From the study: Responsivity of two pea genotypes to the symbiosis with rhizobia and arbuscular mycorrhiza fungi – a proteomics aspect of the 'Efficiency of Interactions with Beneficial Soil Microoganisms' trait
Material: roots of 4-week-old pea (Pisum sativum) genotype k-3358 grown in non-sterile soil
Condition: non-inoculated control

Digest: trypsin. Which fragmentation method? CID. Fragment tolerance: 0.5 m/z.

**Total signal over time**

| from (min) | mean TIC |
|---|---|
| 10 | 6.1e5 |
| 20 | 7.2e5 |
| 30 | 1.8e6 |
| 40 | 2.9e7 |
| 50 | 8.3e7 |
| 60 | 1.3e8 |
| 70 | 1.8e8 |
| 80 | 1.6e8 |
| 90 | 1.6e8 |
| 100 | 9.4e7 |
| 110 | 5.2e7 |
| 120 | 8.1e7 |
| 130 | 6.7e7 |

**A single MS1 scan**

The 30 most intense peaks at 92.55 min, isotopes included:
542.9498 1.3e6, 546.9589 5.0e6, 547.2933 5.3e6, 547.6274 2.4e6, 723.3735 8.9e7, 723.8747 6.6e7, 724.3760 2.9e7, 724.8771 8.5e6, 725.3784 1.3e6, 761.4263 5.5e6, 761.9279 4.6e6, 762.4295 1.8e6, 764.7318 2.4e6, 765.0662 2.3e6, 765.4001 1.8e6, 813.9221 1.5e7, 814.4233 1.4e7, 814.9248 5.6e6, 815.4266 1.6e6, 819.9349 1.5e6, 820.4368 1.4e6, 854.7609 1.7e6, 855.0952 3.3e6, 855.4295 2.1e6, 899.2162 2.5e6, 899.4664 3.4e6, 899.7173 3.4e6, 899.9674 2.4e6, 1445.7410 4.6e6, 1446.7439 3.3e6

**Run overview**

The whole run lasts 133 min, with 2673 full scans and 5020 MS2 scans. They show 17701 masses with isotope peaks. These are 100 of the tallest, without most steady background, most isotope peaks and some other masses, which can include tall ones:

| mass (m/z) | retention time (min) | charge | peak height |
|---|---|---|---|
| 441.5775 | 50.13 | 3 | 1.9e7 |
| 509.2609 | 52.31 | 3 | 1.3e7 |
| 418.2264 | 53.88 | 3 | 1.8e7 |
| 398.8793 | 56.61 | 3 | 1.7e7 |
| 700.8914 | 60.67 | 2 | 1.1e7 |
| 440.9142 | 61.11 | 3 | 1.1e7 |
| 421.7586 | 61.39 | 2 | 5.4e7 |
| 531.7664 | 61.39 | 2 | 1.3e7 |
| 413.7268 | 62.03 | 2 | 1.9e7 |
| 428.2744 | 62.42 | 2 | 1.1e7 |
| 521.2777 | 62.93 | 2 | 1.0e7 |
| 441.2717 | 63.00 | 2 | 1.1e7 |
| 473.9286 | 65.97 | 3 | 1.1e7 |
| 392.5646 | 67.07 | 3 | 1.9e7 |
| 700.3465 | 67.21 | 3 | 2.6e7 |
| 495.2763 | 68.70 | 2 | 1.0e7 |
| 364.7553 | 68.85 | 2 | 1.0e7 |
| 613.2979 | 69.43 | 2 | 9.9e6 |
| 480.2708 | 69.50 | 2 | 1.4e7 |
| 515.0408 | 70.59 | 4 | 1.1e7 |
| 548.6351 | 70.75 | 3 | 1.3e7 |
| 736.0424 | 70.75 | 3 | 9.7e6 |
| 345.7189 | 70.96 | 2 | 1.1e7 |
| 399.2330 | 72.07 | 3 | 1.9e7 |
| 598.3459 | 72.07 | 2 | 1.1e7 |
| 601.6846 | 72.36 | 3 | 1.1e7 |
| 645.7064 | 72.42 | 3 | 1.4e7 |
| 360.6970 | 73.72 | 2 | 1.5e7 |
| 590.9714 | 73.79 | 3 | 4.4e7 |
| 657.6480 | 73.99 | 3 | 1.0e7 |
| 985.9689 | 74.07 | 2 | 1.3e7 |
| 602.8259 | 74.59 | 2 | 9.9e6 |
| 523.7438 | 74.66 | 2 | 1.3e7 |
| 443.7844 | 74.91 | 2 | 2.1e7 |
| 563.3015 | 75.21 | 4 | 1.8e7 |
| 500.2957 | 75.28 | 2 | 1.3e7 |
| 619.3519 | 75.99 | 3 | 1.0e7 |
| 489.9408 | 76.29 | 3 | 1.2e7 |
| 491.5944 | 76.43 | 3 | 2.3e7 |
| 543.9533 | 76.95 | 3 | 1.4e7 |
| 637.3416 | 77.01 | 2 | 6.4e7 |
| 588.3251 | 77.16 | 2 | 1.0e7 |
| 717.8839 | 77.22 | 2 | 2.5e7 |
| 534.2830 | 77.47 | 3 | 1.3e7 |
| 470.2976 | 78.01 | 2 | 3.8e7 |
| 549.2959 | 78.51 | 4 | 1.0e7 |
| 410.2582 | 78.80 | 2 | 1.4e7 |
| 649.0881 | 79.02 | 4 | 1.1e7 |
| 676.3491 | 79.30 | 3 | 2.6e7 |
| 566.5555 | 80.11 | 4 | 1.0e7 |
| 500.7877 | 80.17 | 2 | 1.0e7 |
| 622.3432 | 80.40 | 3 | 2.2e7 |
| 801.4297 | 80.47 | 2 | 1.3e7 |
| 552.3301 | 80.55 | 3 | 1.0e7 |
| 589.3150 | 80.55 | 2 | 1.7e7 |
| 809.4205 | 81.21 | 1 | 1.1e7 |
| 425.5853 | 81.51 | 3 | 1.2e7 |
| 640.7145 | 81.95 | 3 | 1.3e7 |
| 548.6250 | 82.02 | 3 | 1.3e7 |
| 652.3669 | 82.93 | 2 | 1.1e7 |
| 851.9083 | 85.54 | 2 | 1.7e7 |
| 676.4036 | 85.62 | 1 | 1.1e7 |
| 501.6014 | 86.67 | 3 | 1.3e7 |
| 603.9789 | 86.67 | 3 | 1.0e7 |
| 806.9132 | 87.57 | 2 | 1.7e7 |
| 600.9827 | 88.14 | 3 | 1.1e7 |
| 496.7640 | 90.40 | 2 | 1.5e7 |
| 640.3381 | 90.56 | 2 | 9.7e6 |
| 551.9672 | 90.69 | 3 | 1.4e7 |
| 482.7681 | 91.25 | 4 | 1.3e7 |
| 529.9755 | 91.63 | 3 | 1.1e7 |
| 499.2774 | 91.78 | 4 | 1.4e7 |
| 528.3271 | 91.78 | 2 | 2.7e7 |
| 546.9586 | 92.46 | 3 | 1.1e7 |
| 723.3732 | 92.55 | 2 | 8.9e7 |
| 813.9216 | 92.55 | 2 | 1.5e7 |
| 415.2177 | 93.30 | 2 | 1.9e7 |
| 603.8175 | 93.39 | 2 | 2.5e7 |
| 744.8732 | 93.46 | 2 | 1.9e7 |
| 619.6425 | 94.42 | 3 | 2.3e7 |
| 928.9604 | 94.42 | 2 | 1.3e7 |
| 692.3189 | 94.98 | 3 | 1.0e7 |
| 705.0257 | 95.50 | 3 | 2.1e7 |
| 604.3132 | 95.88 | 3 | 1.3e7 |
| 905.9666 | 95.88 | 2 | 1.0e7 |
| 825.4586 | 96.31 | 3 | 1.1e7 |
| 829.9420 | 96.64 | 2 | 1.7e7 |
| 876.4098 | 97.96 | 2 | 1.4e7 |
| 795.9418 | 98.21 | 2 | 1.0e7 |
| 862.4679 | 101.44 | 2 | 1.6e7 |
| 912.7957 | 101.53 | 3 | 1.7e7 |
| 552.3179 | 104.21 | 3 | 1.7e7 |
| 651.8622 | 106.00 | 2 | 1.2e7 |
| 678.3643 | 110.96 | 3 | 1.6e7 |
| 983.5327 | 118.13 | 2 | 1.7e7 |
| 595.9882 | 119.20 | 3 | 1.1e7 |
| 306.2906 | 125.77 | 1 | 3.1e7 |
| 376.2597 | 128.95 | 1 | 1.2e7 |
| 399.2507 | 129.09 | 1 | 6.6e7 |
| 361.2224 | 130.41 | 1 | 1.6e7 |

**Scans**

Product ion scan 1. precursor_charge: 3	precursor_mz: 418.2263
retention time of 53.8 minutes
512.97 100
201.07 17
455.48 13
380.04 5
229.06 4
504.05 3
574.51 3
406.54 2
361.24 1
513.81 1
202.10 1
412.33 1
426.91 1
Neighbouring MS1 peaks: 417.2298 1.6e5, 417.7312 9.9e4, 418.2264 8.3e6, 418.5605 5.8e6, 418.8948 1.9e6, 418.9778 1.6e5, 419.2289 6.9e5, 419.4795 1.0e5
Explained peaks: {"a2 or b4^2+": 201.07, "b2": 229.06, "y10^3+": 380.04, "y8^2+": 455.48, "y9^2+": 512.97}
Suggested sequence: DIDGHLLKGER
Est. probability: 0.90
Next best: none

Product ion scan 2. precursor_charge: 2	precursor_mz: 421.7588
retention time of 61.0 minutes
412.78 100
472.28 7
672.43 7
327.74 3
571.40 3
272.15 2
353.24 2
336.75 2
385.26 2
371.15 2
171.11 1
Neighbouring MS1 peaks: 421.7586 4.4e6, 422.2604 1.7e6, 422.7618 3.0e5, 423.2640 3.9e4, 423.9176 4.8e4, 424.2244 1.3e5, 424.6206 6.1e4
Explained peaks: {"b2": 171.11, "y6-H2O^2+": 327.74, "y6^2+": 336.75, "b4-H2O": 353.24, "b4": 371.15, "y3": 385.26, "parent-H2O^2+": 412.78, "y4": 472.28, "y6": 672.43}
Suggested sequence: VATVSLPR
Est. probability: 0.99
Next best: none

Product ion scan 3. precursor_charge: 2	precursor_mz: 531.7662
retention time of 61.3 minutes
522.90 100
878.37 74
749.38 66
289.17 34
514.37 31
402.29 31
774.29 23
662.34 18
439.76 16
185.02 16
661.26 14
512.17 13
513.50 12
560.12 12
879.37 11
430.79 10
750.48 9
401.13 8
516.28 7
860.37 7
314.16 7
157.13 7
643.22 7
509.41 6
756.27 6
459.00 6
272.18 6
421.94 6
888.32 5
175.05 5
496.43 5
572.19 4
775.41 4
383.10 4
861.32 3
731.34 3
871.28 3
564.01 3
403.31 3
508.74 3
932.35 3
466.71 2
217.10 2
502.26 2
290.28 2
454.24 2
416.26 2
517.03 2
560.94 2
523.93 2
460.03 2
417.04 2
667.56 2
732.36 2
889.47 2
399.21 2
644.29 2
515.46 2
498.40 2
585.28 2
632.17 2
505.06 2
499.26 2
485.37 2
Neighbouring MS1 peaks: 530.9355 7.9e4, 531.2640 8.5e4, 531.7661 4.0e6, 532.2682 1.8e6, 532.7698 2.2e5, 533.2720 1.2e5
Explained peaks: {"y1": 175.05, "b2": 185.02, "y2-NH3": 272.18, "y2": 289.17, "b3": 314.16, "b4-H2O": 383.10, "b4": 401.13, "y3": 402.29, "y3 M+1": 403.31, "y7-H2O^2+": 430.79, "y7^2+": 439.76, "y8^2+": 496.43, "a5": 502.26, "b5-H2O": 512.17, "y4-NH3": 516.28, "parent-H2O^2+": 522.90, "b6-H2O": 643.22, "b6": 661.26, "y5": 662.34, "y6-H2O": 731.34, "y6": 749.38, "y6 M+1": 750.48, "b7-H2O": 756.27, "b7": 774.29, "b7 M+1": 775.41, "b8-NH3": 871.28, "y7": 878.37, "y7 M+1": 879.37, "b8": 888.32, "b8 M+1": 889.47}
Suggested sequence: ALESEMLNR
Est. probability: 0.99
Next best: none

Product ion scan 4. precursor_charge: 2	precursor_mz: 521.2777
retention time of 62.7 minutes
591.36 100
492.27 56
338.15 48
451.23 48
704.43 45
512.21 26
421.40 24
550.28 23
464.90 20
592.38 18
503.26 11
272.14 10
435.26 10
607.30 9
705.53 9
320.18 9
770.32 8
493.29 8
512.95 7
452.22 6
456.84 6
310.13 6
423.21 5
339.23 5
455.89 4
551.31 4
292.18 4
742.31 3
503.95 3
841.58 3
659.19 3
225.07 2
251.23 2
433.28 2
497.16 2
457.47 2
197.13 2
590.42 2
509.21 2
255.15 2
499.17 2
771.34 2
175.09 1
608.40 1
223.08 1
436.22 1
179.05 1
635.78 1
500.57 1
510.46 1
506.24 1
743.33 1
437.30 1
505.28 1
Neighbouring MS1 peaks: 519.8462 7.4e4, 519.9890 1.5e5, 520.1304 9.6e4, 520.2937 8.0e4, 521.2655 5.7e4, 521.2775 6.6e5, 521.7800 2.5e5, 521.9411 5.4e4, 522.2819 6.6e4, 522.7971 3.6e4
Explained peaks: {"y1": 175.09, "y2": 272.14, "a3": 310.13, "b3-H2O": 320.18, "b3": 338.15, "y7^2+": 421.40, "a4": 423.21, "b4-H2O": 433.28, "y3": 435.26, "y3 M+1": 436.22, "b4": 451.23, "b4 M+1": 452.22, "y8^2+": 464.90, "y4": 492.27, "y4 M+1": 493.29, "parent-H2O^2+": 512.21, "b5": 550.28, "b5 M+1": 551.31, "y5": 591.36, "y5 M+1": 592.38, "b6": 607.30, "b6 M+1": 608.40, "y6": 704.43, "y6 M+1": 705.53, "a7": 742.31, "b7": 770.32, "b7 M+1": 771.34, "y7": 841.58}
Suggested sequence: (+42.01)-ASHIVGYPR
Est. probability: 0.99
Next best: none

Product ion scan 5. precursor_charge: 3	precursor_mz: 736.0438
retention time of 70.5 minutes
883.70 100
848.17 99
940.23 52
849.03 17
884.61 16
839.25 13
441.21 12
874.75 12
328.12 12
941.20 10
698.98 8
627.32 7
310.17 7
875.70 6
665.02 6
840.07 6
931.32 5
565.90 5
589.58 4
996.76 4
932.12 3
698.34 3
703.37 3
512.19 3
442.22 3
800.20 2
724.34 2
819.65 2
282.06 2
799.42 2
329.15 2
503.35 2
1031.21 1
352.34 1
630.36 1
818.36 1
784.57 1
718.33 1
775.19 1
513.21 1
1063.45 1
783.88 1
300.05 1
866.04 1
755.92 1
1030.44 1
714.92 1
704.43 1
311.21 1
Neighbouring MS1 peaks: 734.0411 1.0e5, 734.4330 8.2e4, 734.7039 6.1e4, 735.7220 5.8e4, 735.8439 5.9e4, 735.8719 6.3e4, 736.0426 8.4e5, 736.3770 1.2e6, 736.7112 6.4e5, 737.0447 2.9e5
Explained peaks: {"b3-H2O": 310.17, "b3": 328.12, "b4": 441.21, "b4 M+1": 442.22, "b5": 512.19, "b5 M+1": 513.21, "y16^3+": 589.58, "y12^2+": 698.98, "y6": 703.37, "y6 M+1": 704.43, "y15-H2O^2+ or y15-NH3^2+": 839.25, "y15^2+": 848.17, "y16-H2O^2+ or y16-NH3^2+": 874.75, "y16^2+": 883.70, "y17^2+": 940.23, "y18^2+": 996.76}
Suggested sequence: (+42.01)-ATLIAPSNHSPQEDAESLRK
Est. probability: 0.99
Next best: none

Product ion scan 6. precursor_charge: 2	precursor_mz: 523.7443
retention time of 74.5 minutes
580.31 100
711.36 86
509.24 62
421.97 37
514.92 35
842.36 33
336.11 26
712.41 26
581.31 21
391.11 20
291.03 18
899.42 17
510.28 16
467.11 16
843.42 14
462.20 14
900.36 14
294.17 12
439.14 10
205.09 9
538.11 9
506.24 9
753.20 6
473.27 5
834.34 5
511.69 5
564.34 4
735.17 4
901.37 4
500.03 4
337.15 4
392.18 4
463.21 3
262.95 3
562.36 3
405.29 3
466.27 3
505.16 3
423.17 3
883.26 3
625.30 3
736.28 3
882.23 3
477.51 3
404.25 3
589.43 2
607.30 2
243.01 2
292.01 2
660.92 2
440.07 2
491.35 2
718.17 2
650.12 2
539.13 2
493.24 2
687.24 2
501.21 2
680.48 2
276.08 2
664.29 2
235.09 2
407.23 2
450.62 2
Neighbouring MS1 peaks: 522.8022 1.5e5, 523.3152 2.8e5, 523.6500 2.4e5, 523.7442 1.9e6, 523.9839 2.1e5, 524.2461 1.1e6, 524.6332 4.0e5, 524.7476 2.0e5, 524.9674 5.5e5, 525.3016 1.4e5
Explained peaks: {"b2": 205.09, "y2": 294.17, "b3": 336.11, "y3-H2O": 404.25, "y7^2+": 421.97, "a4": 439.14, "b4": 467.11, "y4": 509.24, "y4 M+1": 510.28, "parent-H2O^2+": 514.92, "b5": 538.11, "b5 M+1": 539.13, "y5-H2O": 562.36, "y5": 580.31, "y5 M+1": 581.31, "b6-H2O": 607.30, "b6": 625.30, "y6": 711.36, "y6 M+1": 712.41, "b7-H2O": 735.17, "b7": 753.20, "y7": 842.36, "y7 M+1": 843.42, "b8-NH3": 883.26, "y8": 899.42, "b8": 900.36, "b8 M+1": 901.37}
Suggested sequence: FGMMASQFK
Est. probability: 0.99
Next best: none

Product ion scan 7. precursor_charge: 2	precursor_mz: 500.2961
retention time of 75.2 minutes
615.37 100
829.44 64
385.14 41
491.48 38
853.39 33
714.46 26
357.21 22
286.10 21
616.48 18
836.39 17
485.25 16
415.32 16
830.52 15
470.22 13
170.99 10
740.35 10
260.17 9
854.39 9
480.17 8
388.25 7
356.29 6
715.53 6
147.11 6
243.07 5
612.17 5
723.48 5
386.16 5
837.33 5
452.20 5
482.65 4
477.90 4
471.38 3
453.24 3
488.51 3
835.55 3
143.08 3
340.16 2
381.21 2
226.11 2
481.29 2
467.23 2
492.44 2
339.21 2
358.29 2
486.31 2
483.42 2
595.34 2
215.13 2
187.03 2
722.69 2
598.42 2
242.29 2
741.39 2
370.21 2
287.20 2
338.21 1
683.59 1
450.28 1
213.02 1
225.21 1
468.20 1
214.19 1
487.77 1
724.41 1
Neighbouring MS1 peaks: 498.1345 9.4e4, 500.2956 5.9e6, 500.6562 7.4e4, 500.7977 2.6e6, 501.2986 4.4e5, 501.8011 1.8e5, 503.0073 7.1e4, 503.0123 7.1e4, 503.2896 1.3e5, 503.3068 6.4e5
Explained peaks: {"a2": 143.08, "y1": 147.11, "b2": 170.99, "y2": 260.17, "b3": 286.10, "a4": 357.21, "b4": 385.14, "b4 M+1": 386.16, "y3": 388.25, "y7^2+": 415.32, "a5": 470.22, "b5-H2O": 480.17, "b5-H2O M+1": 481.29, "y4-NH3": 485.25, "y4-NH3 M+1": 486.31, "parent-H2O^2+": 491.48, "b6": 612.17, "y5": 615.37, "y5 M+1": 616.48, "y6": 714.46, "y6 M+1": 715.53, "b7-NH3": 723.48, "b7-NH3 M+1": 724.41, "b7": 740.35, "b7 M+1": 741.39, "y7": 829.44, "y7 M+1": 830.52, "b8-H2O": 835.55, "b8-NH3": 836.39, "b8-NH3 M+1": 837.33, "b8": 853.39, "b8 M+1": 854.39}
Suggested sequence: GLDVINQIK
Est. probability: 0.99
Next best: none

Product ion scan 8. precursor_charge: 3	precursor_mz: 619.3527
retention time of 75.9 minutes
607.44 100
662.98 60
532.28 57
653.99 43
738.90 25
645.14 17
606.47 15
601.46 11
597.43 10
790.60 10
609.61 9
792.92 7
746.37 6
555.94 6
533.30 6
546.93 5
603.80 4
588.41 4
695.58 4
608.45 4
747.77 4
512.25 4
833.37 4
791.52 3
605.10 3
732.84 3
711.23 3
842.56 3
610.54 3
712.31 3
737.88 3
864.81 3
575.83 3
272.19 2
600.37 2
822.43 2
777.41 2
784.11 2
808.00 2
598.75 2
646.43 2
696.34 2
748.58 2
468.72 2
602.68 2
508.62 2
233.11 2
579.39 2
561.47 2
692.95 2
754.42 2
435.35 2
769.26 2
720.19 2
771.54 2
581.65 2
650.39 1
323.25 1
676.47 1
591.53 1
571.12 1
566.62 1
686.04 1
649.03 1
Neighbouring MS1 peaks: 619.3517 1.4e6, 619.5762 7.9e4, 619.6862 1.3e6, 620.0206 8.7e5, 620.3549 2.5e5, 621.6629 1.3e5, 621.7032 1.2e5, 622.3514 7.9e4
Explained peaks: {"y2": 272.19, "b11^2+": 512.25, "y4": 532.28, "y4 M+1": 533.30, "b13-H2O^2+": 597.43, "b13^2+": 606.47, "y5": 645.14, "b14-H2O^2+": 653.99, "b14^2+": 662.98, "y6": 746.37, "b16^2+": 792.92, "b8": 822.43, "y7": 833.37, "y16^2+": 842.56}
Suggested sequence: ATLARPVLGGSSTLPYPR
Est. probability: 0.99
Next best: none

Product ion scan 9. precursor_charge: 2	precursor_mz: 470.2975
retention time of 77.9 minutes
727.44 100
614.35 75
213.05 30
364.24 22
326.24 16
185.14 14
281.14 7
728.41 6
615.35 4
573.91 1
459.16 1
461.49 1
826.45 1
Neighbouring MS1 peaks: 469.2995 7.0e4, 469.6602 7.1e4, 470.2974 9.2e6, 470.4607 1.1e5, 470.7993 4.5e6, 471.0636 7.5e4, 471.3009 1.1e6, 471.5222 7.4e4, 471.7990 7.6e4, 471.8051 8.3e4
Explained peaks: {"a2": 185.14, "b2": 213.05, "b3": 326.24, "y7^2+": 364.24, "y6": 614.35, "y6 M+1": 615.35, "y7": 727.44, "y7 M+1": 728.41, "y8": 826.45}
Suggested sequence: LVLPGELAK
Est. probability: 0.90
Next best: none

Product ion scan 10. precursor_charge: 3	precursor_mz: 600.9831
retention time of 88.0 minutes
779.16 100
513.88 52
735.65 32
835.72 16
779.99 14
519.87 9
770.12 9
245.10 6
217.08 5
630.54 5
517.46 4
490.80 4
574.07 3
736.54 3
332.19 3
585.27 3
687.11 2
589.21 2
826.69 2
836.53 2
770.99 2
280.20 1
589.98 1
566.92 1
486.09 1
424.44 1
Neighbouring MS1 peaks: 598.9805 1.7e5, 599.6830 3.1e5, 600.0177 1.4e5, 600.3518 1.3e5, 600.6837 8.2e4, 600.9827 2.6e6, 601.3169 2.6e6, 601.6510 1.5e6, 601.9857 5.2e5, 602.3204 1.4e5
Explained peaks: {"a2": 217.08, "b2": 245.10, "b3": 332.19, "y13^3+": 490.80, "y9^2+": 517.46, "y14^3+": 519.87, "y10^2+": 574.07, "y11^2+": 630.54, "y12^2+": 687.11, "y13^2+": 735.65, "y14^2+": 779.16, "y15^2+": 835.72}
Suggested sequence: MLSPLILGEAHYETAR
Est. probability: 0.99
Next best: none

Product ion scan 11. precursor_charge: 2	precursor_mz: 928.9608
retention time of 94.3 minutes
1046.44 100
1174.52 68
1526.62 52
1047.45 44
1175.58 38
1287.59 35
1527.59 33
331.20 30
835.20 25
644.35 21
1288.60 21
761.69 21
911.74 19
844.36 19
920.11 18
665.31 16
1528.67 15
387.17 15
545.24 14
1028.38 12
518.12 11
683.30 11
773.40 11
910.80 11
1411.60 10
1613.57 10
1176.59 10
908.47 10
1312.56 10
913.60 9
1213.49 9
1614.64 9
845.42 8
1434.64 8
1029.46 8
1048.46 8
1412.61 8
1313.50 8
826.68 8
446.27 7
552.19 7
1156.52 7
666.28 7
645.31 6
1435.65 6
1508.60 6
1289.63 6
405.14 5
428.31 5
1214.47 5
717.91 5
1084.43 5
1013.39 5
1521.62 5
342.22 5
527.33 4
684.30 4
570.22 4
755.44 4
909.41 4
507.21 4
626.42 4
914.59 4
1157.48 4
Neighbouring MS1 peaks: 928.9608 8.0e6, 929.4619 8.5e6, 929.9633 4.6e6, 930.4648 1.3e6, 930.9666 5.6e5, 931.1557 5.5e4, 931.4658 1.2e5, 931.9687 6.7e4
Explained peaks: {"y3": 331.20, "b4-H2O": 405.14, "y4-H2O": 428.31, "y4": 446.27, "b9^2+": 507.21, "y5-H2O": 527.33, "y5": 545.24, "b5-H2O": 552.19, "b5": 570.22, "y6-H2O": 626.42, "y6": 644.35, "y6 M+1": 645.31, "b6-H2O": 665.31, "b6": 683.30, "b6 M+1": 684.30, "y13^2+": 717.91, "y14^2+": 761.69, "y7": 773.40, "y15^2+": 835.20, "y8": 844.36, "y8 M+1": 845.42, "b8-H2O": 908.47, "parent-H2O^2+": 920.11, "b9": 1013.39, "y10-H2O": 1028.38, "y10": 1046.44, "y10 M+1": 1047.45, "b10": 1084.43, "y11-H2O": 1156.52, "y11": 1174.52, "y11 M+1": 1175.58, "b11": 1213.49, "b11 M+1": 1214.47, "y12": 1287.59, "y12 M+1": 1288.60, "b12": 1312.56, "b12 M+1": 1313.50, "b13": 1411.60, "b13 M+1": 1412.61, "y13": 1434.64, "y13 M+1": 1435.65, "b14-H2O": 1508.60, "y14": 1521.62, "b14": 1526.62, "b14 M+1": 1527.59, "b15": 1613.57, "b15 M+1": 1614.64}
Suggested sequence: GMFSFLKDSAEVVDSPK
Est. probability: 0.99
Next best: none

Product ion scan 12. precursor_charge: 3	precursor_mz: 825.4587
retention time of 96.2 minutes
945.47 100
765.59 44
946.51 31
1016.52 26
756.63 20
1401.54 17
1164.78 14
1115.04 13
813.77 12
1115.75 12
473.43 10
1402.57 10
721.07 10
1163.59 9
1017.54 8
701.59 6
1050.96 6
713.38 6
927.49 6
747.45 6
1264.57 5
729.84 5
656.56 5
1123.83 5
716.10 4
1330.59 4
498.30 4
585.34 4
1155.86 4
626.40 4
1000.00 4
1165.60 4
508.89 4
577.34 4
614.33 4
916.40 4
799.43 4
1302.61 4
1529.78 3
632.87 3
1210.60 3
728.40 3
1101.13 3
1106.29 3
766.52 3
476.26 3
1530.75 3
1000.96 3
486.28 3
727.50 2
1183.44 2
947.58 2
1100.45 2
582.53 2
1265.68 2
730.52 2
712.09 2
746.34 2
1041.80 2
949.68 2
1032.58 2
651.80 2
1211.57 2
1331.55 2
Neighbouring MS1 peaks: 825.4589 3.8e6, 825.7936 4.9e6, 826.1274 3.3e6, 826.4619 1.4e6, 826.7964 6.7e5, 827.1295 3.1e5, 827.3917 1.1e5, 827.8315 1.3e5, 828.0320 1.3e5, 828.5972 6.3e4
Explained peaks: {"y9^2+": 473.43, "y4": 476.26, "b5": 486.28, "y10^2+": 508.89, "y5": 577.34, "b6": 585.34, "y12^2+": 632.87, "b13^2+": 656.56, "b7": 713.38, "b14-H2O^2+": 721.07, "y7": 747.45, "b15-H2O^2+": 756.63, "b15^2+": 765.59, "b16^2+": 813.77, "y9-H2O": 927.49, "y9": 945.47, "y9 M+1": 946.51, "b19^2+": 949.68, "b20^2+": 1000.00, "y10": 1016.52, "y10 M+1": 1017.54, "y22^2+": 1123.83, "y11": 1163.59, "b23^2+": 1164.78, "b12": 1210.60, "b12 M+1": 1211.57, "y12": 1264.57, "y12 M+1": 1265.68, "b15": 1529.78, "b15 M+1": 1530.75}
Suggested sequence: VETGVVKPGMLVTFAPTGLTTEVK
Est. probability: 0.99
Next best: none

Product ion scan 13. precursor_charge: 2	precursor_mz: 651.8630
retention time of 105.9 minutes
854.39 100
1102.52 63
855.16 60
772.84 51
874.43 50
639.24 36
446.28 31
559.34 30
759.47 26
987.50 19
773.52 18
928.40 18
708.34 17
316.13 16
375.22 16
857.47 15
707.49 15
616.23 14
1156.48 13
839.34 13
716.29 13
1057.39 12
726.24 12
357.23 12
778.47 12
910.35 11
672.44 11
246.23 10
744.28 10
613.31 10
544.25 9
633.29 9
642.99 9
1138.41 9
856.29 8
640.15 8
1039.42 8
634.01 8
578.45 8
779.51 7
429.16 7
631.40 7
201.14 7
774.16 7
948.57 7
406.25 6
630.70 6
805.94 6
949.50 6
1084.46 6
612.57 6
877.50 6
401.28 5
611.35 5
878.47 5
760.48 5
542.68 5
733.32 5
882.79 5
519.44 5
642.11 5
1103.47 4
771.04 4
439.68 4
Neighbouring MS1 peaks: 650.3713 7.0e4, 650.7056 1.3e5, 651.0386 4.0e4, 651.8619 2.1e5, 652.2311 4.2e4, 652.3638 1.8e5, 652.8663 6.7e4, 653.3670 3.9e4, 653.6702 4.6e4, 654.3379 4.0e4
Explained peaks: {"b2": 201.14, "y2": 246.23, "b3": 316.13, "y3-H2O": 357.23, "y3": 375.22, "a4": 401.28, "y4": 446.28, "b5": 544.25, "y5": 559.34, "b6-H2O": 613.31, "b6": 631.40, "parent-H2O^2+": 642.99, "y6": 672.44, "b7-H2O": 726.24, "b7": 744.28, "y7": 759.47, "y7 M+1": 760.48, "b8-H2O": 839.34, "b8": 857.47, "y8": 874.43, "b9-H2O": 910.35, "b9": 928.40, "y9": 987.50, "b10-H2O": 1039.42, "b10": 1057.39, "y10-H2O": 1084.46, "y10": 1102.52, "y10 M+1": 1103.47, "b11": 1156.48}
Suggested sequence: SLDLDSIIAEVK
Est. probability: 0.99
Next best: none

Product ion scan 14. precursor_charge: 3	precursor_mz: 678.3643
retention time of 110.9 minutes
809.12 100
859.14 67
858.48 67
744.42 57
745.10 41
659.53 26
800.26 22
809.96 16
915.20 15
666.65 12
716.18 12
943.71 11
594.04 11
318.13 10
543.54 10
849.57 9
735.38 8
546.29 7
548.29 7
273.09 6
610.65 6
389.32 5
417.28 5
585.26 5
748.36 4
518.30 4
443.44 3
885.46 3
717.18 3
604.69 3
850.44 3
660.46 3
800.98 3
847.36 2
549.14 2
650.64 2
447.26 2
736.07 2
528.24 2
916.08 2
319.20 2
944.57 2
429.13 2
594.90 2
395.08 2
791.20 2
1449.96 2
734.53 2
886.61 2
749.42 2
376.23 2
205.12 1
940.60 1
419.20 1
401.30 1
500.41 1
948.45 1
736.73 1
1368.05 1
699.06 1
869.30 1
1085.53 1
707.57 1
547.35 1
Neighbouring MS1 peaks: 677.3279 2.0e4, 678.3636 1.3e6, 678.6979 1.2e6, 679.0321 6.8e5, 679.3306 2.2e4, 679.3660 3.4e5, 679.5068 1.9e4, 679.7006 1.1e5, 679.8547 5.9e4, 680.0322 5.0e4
Explained peaks: {"b2": 205.12, "b3": 318.13, "y3": 376.23, "a4": 389.32, "b4": 417.28, "y8^2+": 443.44, "y4": 447.26, "a5": 518.30, "b5-H2O": 528.24, "y10^2+": 543.54, "b5": 546.29, "b5 M+1": 547.35, "y5": 548.29, "y5 M+1": 549.14, "y11^2+": 594.04, "y12^2+": 659.53, "y13^2+": 716.18, "y14^2+": 744.42, "y7": 748.36, "y7 M+1": 749.42, "y15-H2O^2+ or y15-NH3^2+": 800.26, "y15^2+": 809.12, "b8": 847.36, "y16-H2O^2+": 849.57, "y16^2+": 858.48, "y8": 885.46, "y8 M+1": 886.61, "y17^2+": 915.20, "y18^2+": 943.71, "b9": 948.45, "y10": 1085.53}
Suggested sequence: FGIVEGLMTTVHSITATQK
Est. probability: 0.95
Next best: none

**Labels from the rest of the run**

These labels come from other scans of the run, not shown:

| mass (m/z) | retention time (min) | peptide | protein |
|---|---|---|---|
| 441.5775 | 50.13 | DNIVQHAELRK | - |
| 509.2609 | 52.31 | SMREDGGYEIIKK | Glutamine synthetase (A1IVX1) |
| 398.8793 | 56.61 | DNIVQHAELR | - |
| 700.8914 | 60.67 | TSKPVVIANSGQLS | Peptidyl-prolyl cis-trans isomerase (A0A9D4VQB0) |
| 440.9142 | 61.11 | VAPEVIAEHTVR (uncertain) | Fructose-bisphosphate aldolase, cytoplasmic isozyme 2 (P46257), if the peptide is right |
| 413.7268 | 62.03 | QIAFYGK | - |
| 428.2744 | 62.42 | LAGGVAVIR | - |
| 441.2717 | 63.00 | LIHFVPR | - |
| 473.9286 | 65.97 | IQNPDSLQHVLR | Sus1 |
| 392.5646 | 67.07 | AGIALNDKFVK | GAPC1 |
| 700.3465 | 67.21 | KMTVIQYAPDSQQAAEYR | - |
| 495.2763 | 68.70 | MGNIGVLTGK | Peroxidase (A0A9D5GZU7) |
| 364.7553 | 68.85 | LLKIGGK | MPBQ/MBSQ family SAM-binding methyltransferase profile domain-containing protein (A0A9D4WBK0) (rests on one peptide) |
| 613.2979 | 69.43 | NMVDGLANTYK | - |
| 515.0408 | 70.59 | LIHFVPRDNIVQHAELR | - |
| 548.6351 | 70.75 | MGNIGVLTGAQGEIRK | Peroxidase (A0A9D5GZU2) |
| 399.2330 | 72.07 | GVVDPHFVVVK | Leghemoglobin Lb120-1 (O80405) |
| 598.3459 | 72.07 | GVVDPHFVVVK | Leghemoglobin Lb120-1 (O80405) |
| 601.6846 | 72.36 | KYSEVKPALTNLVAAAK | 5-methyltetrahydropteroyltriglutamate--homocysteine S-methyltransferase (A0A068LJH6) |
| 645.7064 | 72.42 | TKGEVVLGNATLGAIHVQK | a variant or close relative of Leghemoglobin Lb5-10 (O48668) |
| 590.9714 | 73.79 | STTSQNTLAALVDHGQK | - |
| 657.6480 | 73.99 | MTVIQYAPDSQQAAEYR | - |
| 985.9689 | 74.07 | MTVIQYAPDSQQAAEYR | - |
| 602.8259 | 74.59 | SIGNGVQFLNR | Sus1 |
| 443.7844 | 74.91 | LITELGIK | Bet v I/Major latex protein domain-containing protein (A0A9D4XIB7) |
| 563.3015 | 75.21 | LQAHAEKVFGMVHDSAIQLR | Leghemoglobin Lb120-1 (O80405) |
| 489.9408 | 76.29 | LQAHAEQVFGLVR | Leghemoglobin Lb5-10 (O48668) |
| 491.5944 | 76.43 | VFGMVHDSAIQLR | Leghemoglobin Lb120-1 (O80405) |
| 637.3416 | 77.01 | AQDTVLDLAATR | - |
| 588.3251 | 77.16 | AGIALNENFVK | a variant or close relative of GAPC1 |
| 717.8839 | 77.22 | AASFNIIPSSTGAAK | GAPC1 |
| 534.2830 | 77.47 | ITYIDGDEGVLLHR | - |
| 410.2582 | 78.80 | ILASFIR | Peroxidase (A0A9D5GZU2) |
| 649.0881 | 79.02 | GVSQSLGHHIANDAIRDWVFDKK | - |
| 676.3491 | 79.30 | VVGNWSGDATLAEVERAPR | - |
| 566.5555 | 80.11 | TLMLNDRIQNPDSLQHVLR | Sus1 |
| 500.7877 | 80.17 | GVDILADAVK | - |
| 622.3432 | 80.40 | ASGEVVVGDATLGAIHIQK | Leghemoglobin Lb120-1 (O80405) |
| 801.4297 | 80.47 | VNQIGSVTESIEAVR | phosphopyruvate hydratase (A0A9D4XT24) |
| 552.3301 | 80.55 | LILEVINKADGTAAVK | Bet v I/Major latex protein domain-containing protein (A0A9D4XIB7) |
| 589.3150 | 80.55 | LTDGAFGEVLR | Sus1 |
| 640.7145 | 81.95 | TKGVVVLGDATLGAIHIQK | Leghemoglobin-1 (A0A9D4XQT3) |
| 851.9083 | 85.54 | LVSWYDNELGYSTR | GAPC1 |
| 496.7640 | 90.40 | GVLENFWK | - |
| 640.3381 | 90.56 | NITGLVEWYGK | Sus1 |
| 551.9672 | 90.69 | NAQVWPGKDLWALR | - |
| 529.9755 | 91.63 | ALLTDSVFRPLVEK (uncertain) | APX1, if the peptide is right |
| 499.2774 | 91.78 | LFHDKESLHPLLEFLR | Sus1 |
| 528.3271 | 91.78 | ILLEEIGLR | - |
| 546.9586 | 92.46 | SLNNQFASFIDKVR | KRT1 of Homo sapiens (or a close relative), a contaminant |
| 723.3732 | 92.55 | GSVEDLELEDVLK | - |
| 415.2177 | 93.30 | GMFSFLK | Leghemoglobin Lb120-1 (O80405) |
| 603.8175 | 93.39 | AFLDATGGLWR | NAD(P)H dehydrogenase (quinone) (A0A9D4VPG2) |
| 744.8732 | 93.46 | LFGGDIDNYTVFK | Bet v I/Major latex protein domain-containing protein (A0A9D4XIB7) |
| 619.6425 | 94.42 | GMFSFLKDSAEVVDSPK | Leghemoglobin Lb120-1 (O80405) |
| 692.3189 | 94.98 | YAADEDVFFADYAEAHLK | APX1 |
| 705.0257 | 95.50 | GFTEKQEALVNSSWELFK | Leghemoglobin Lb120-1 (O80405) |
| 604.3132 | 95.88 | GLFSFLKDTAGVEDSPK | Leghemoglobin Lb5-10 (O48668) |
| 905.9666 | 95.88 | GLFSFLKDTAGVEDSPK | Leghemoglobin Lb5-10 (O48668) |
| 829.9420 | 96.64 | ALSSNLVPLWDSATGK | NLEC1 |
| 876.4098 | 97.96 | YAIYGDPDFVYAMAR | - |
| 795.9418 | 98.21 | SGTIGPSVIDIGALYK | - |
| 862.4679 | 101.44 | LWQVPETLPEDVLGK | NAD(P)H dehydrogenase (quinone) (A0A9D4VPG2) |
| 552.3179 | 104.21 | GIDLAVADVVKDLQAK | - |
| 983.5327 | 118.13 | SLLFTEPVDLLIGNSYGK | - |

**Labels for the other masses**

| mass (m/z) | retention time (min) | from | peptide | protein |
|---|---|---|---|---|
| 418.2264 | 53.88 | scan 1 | DIDGHLLKGER | Bet v I/Major latex protein domain-containing protein (A0A9D4XIB7) |
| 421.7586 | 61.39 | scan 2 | VATVSLPR | Trypsin (P00761) of Sus scrofa, a contaminant |
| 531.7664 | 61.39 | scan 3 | ALESEMLNR | Sus1 |
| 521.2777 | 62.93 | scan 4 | (+42.01)-ASHIVGYPR | 5-methyltetrahydropteroyltriglutamate--homocysteine S-methyltransferase (A0A068LJH6) |
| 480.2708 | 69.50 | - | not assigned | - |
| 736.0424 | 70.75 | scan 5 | (+42.01)-ATLIAPSNHSPQEDAESLRK | Annexin (A0A9D4XMD3) |
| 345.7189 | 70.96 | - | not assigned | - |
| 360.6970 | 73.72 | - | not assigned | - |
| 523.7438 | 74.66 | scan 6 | FGMMASQFK | NAD(P)H dehydrogenase (quinone) (A0A9D4VPG2) |
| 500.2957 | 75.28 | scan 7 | GLDVINQIK | Peroxidase (A0A9D5GZU7) |
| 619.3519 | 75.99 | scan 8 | ATLARPVLGGSSTLPYPR | loxN3 |
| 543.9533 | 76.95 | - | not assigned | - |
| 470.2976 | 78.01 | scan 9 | LVLPGELAK | Histone H2B (A0A9D4VWT4) |
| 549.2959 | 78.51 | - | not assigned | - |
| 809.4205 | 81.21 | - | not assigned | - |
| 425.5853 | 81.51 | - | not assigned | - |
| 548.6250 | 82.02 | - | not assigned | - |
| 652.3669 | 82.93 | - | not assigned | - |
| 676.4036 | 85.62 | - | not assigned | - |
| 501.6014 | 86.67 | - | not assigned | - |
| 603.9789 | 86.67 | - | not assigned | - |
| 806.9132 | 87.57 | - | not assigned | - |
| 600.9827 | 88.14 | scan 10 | MLSPLILGEAHYETAR | ATP synthase subunit beta (A0A9D4WEE2) |
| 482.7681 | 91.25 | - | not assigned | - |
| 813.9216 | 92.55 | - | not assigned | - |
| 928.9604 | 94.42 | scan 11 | GMFSFLKDSAEVVDSPK | Leghemoglobin Lb120-1 (O80405) |
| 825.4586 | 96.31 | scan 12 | VETGVVKPGMLVTFAPTGLTTEVK | Elongation factor 1-alpha (A0A9D5BGT4) |
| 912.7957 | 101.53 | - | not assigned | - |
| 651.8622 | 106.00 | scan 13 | SLDLDSIIAEVK | KRT1 of Homo sapiens (or a close relative), a contaminant |
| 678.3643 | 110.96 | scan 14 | FGIVEGLMTTVHSITATQK | GAPC1 |
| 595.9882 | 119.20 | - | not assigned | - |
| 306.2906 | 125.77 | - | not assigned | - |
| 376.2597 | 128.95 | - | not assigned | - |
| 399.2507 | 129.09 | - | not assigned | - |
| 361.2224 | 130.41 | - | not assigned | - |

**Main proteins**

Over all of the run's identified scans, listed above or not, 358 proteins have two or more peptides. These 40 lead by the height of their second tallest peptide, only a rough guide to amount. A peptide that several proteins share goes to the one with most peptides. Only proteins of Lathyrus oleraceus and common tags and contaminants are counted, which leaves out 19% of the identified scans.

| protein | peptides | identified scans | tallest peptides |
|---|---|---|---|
| Leghemoglobin Lb120-1 (O80405) | 22 | 40 | 2.3e7 2.3e7 2.2e7 |
| Glyceraldehyde-3-phosphate dehydrogenase, cytosolic (GAPC1, P34922) | 28 | 38 | 2.5e7 1.9e7 1.7e7 |
| Bet v I/Major latex protein domain-containing protein (KIW84_044650, A0A9D4XIB7) | 15 | 26 | 2.1e7 1.9e7 1.8e7 |
| NAD(P)H dehydrogenase (quinone) (KIW84_072770, A0A9D4VPG2) | 12 | 18 | 2.5e7 1.6e7 1.3e7 |
| Sucrose synthase (Sus1, Q9T0M9) | 60 | 88 | 1.7e7 1.4e7 1.3e7 |
| Leghemoglobin Lb5-10 (O48668) | 15 | 26 | 1.4e7 1.3e7 1.2e7 |
| Peroxidase (KIW84_014625, A0A9D5GZU7) | 8 | 10 | 1.4e7 1.3e7 1.0e7 |
| Peroxidase (KIW84_014612, A0A9D5GZU2) | 4 | 6 | 1.4e7 1.3e7 5.9e6 |
| Keratin, type II cytoskeletal 1 (KRT1, P04264, Homo sapiens), a common contaminant | 22 | 28 | 1.2e7 1.1e7 9.0e6 |
| Elongation factor 1-alpha (KIW84_012118, A0A9D5BGT4) | 17 | 19 | 2.3e7 1.1e7 8.5e6 |
| 5-methyltetrahydropteroyltriglutamate--homocysteine S-methyltransferase (KIW84_032937, A0A068LJH6) | 34 | 45 | 1.1e7 1.0e7 9.3e6 |
| L-ascorbate peroxidase, cytosolic (APX1, P48534) | 13 | 24 | 1.1e7 1.0e7 6.8e6 |
| Leghemoglobin-1 (KIW84_030845, A0A9D4XQT3) | 15 | 27 | 1.3e7 9.1e6 8.9e6 |
| ATP synthase subunit beta (KIW84_065960, A0A9D4WEE2) | 19 | 28 | 1.1e7 8.4e6 7.3e6 |
| Fructose-bisphosphate aldolase, cytoplasmic isozyme 2 (P46257) | 18 | 25 | 1.1e7 8.4e6 6.7e6 |
| Glutamine synthetase (gs, A1IVX1) | 13 | 23 | 1.3e7 8.1e6 6.1e6 |
| ABA-responsive protein ABR17 (Q06931) | 11 | 15 | 8.1e6 8.1e6 6.8e6 |
| Lipoxygenase (loxN3, B7Z177) | 39 | 56 | 1.0e7 7.9e6 7.8e6 |
| Peptidyl-prolyl cis-trans isomerase (KIW84_074055, A0A9D4VQB0) | 8 | 13 | 1.1e7 7.9e6 7.3e6 |
| Nodule lectin (NLEC1, Q40987) | 7 | 9 | 1.7e7 7.9e6 5.1e6 |
| Lipoxygenase (KIW84_045830, A0A9D4XK01) | 34 | 49 | 9.6e6 7.7e6 7.5e6 |
| Proteinase B (KIW84_014330, A0A9D5BMS9) | 5 | 6 | 8.5e6 7.5e6 3.5e6 |
| ATP synthase subunit alpha, mitochondrial (ATPA, P05493) | 16 | 19 | 8.6e6 7.2e6 7.0e6 |
| Glucan endo-1,3-beta-glucosidase (Q03467) | 5 | 5 | 9.1e6 7.2e6 3.2e6 |
| Histone H3.2 (P68427) | 8 | 11 | 9.9e6 7.1e6 5.1e6 |
| Peroxidase (KIW84_014619, A0A9D5BNX6) | 8 | 13 | 8.2e6 6.6e6 6.6e6 |
| Peroxidase (KIW84_042540, A0A9D4XB92) | 10 | 11 | 6.9e6 6.4e6 5.9e6 |
| Histone H2B (KIW84_075975, A0A9D4VWT4) | 13 | 22 | 3.8e7 6.0e6 5.7e6 |
| Rhicadhesin receptor (GER1, Q9S8P4) | 6 | 8 | 8.1e6 6.0e6 2.4e6 |
| 14-3-3 domain-containing protein (KIW84_022222, A0A9D5B9N7) | 12 | 14 | 6.2e6 5.9e6 4.7e6 |
| S-adenosylmethionine synthase 1 (SAMS1, P49612) | 8 | 12 | 7.4e6 5.9e6 3.7e6 |
| phosphopyruvate hydratase (KIW84_031434, A0A9D4XT24) | 21 | 30 | 1.3e7 5.7e6 5.4e6 |
| fructokinase (KIW84_057973, A0A9D4X4P7) | 15 | 19 | 6.6e6 5.4e6 3.4e6 |
| Fructose-bisphosphate aldolase (KIW84_062169, A0A9D4W6D8) | 9 | 10 | 6.2e6 5.4e6 3.5e6 |
| Mediator of RNA polymerase II transcription subunit 37c (KIW84_031828, A0A9D4XTA7) | 24 | 30 | 5.5e6 5.2e6 5.2e6 |
| Protein disulfide-isomerase (KIW84_052612, A0A9D4WP68) | 20 | 27 | 6.8e6 5.2e6 4.9e6 |
| Leghemoglobin Lb120-29 (O48665) | 10 | 18 | 5.4e6 5.0e6 4.5e6 |
| Histone H2A (KIW84_057827, A0A9D4X383) | 7 | 8 | 1.3e7 5.0e6 2.8e6 |
| Carbonic anhydrase (KIW84_053353, A0A9D5AIP4) | 12 | 14 | 8.2e6 4.9e6 4.6e6 |
| Malate dehydrogenase (KIW84_063608, A0A9D5A7Y5) | 14 | 17 | 9.5e6 4.8e6 4.0e6 |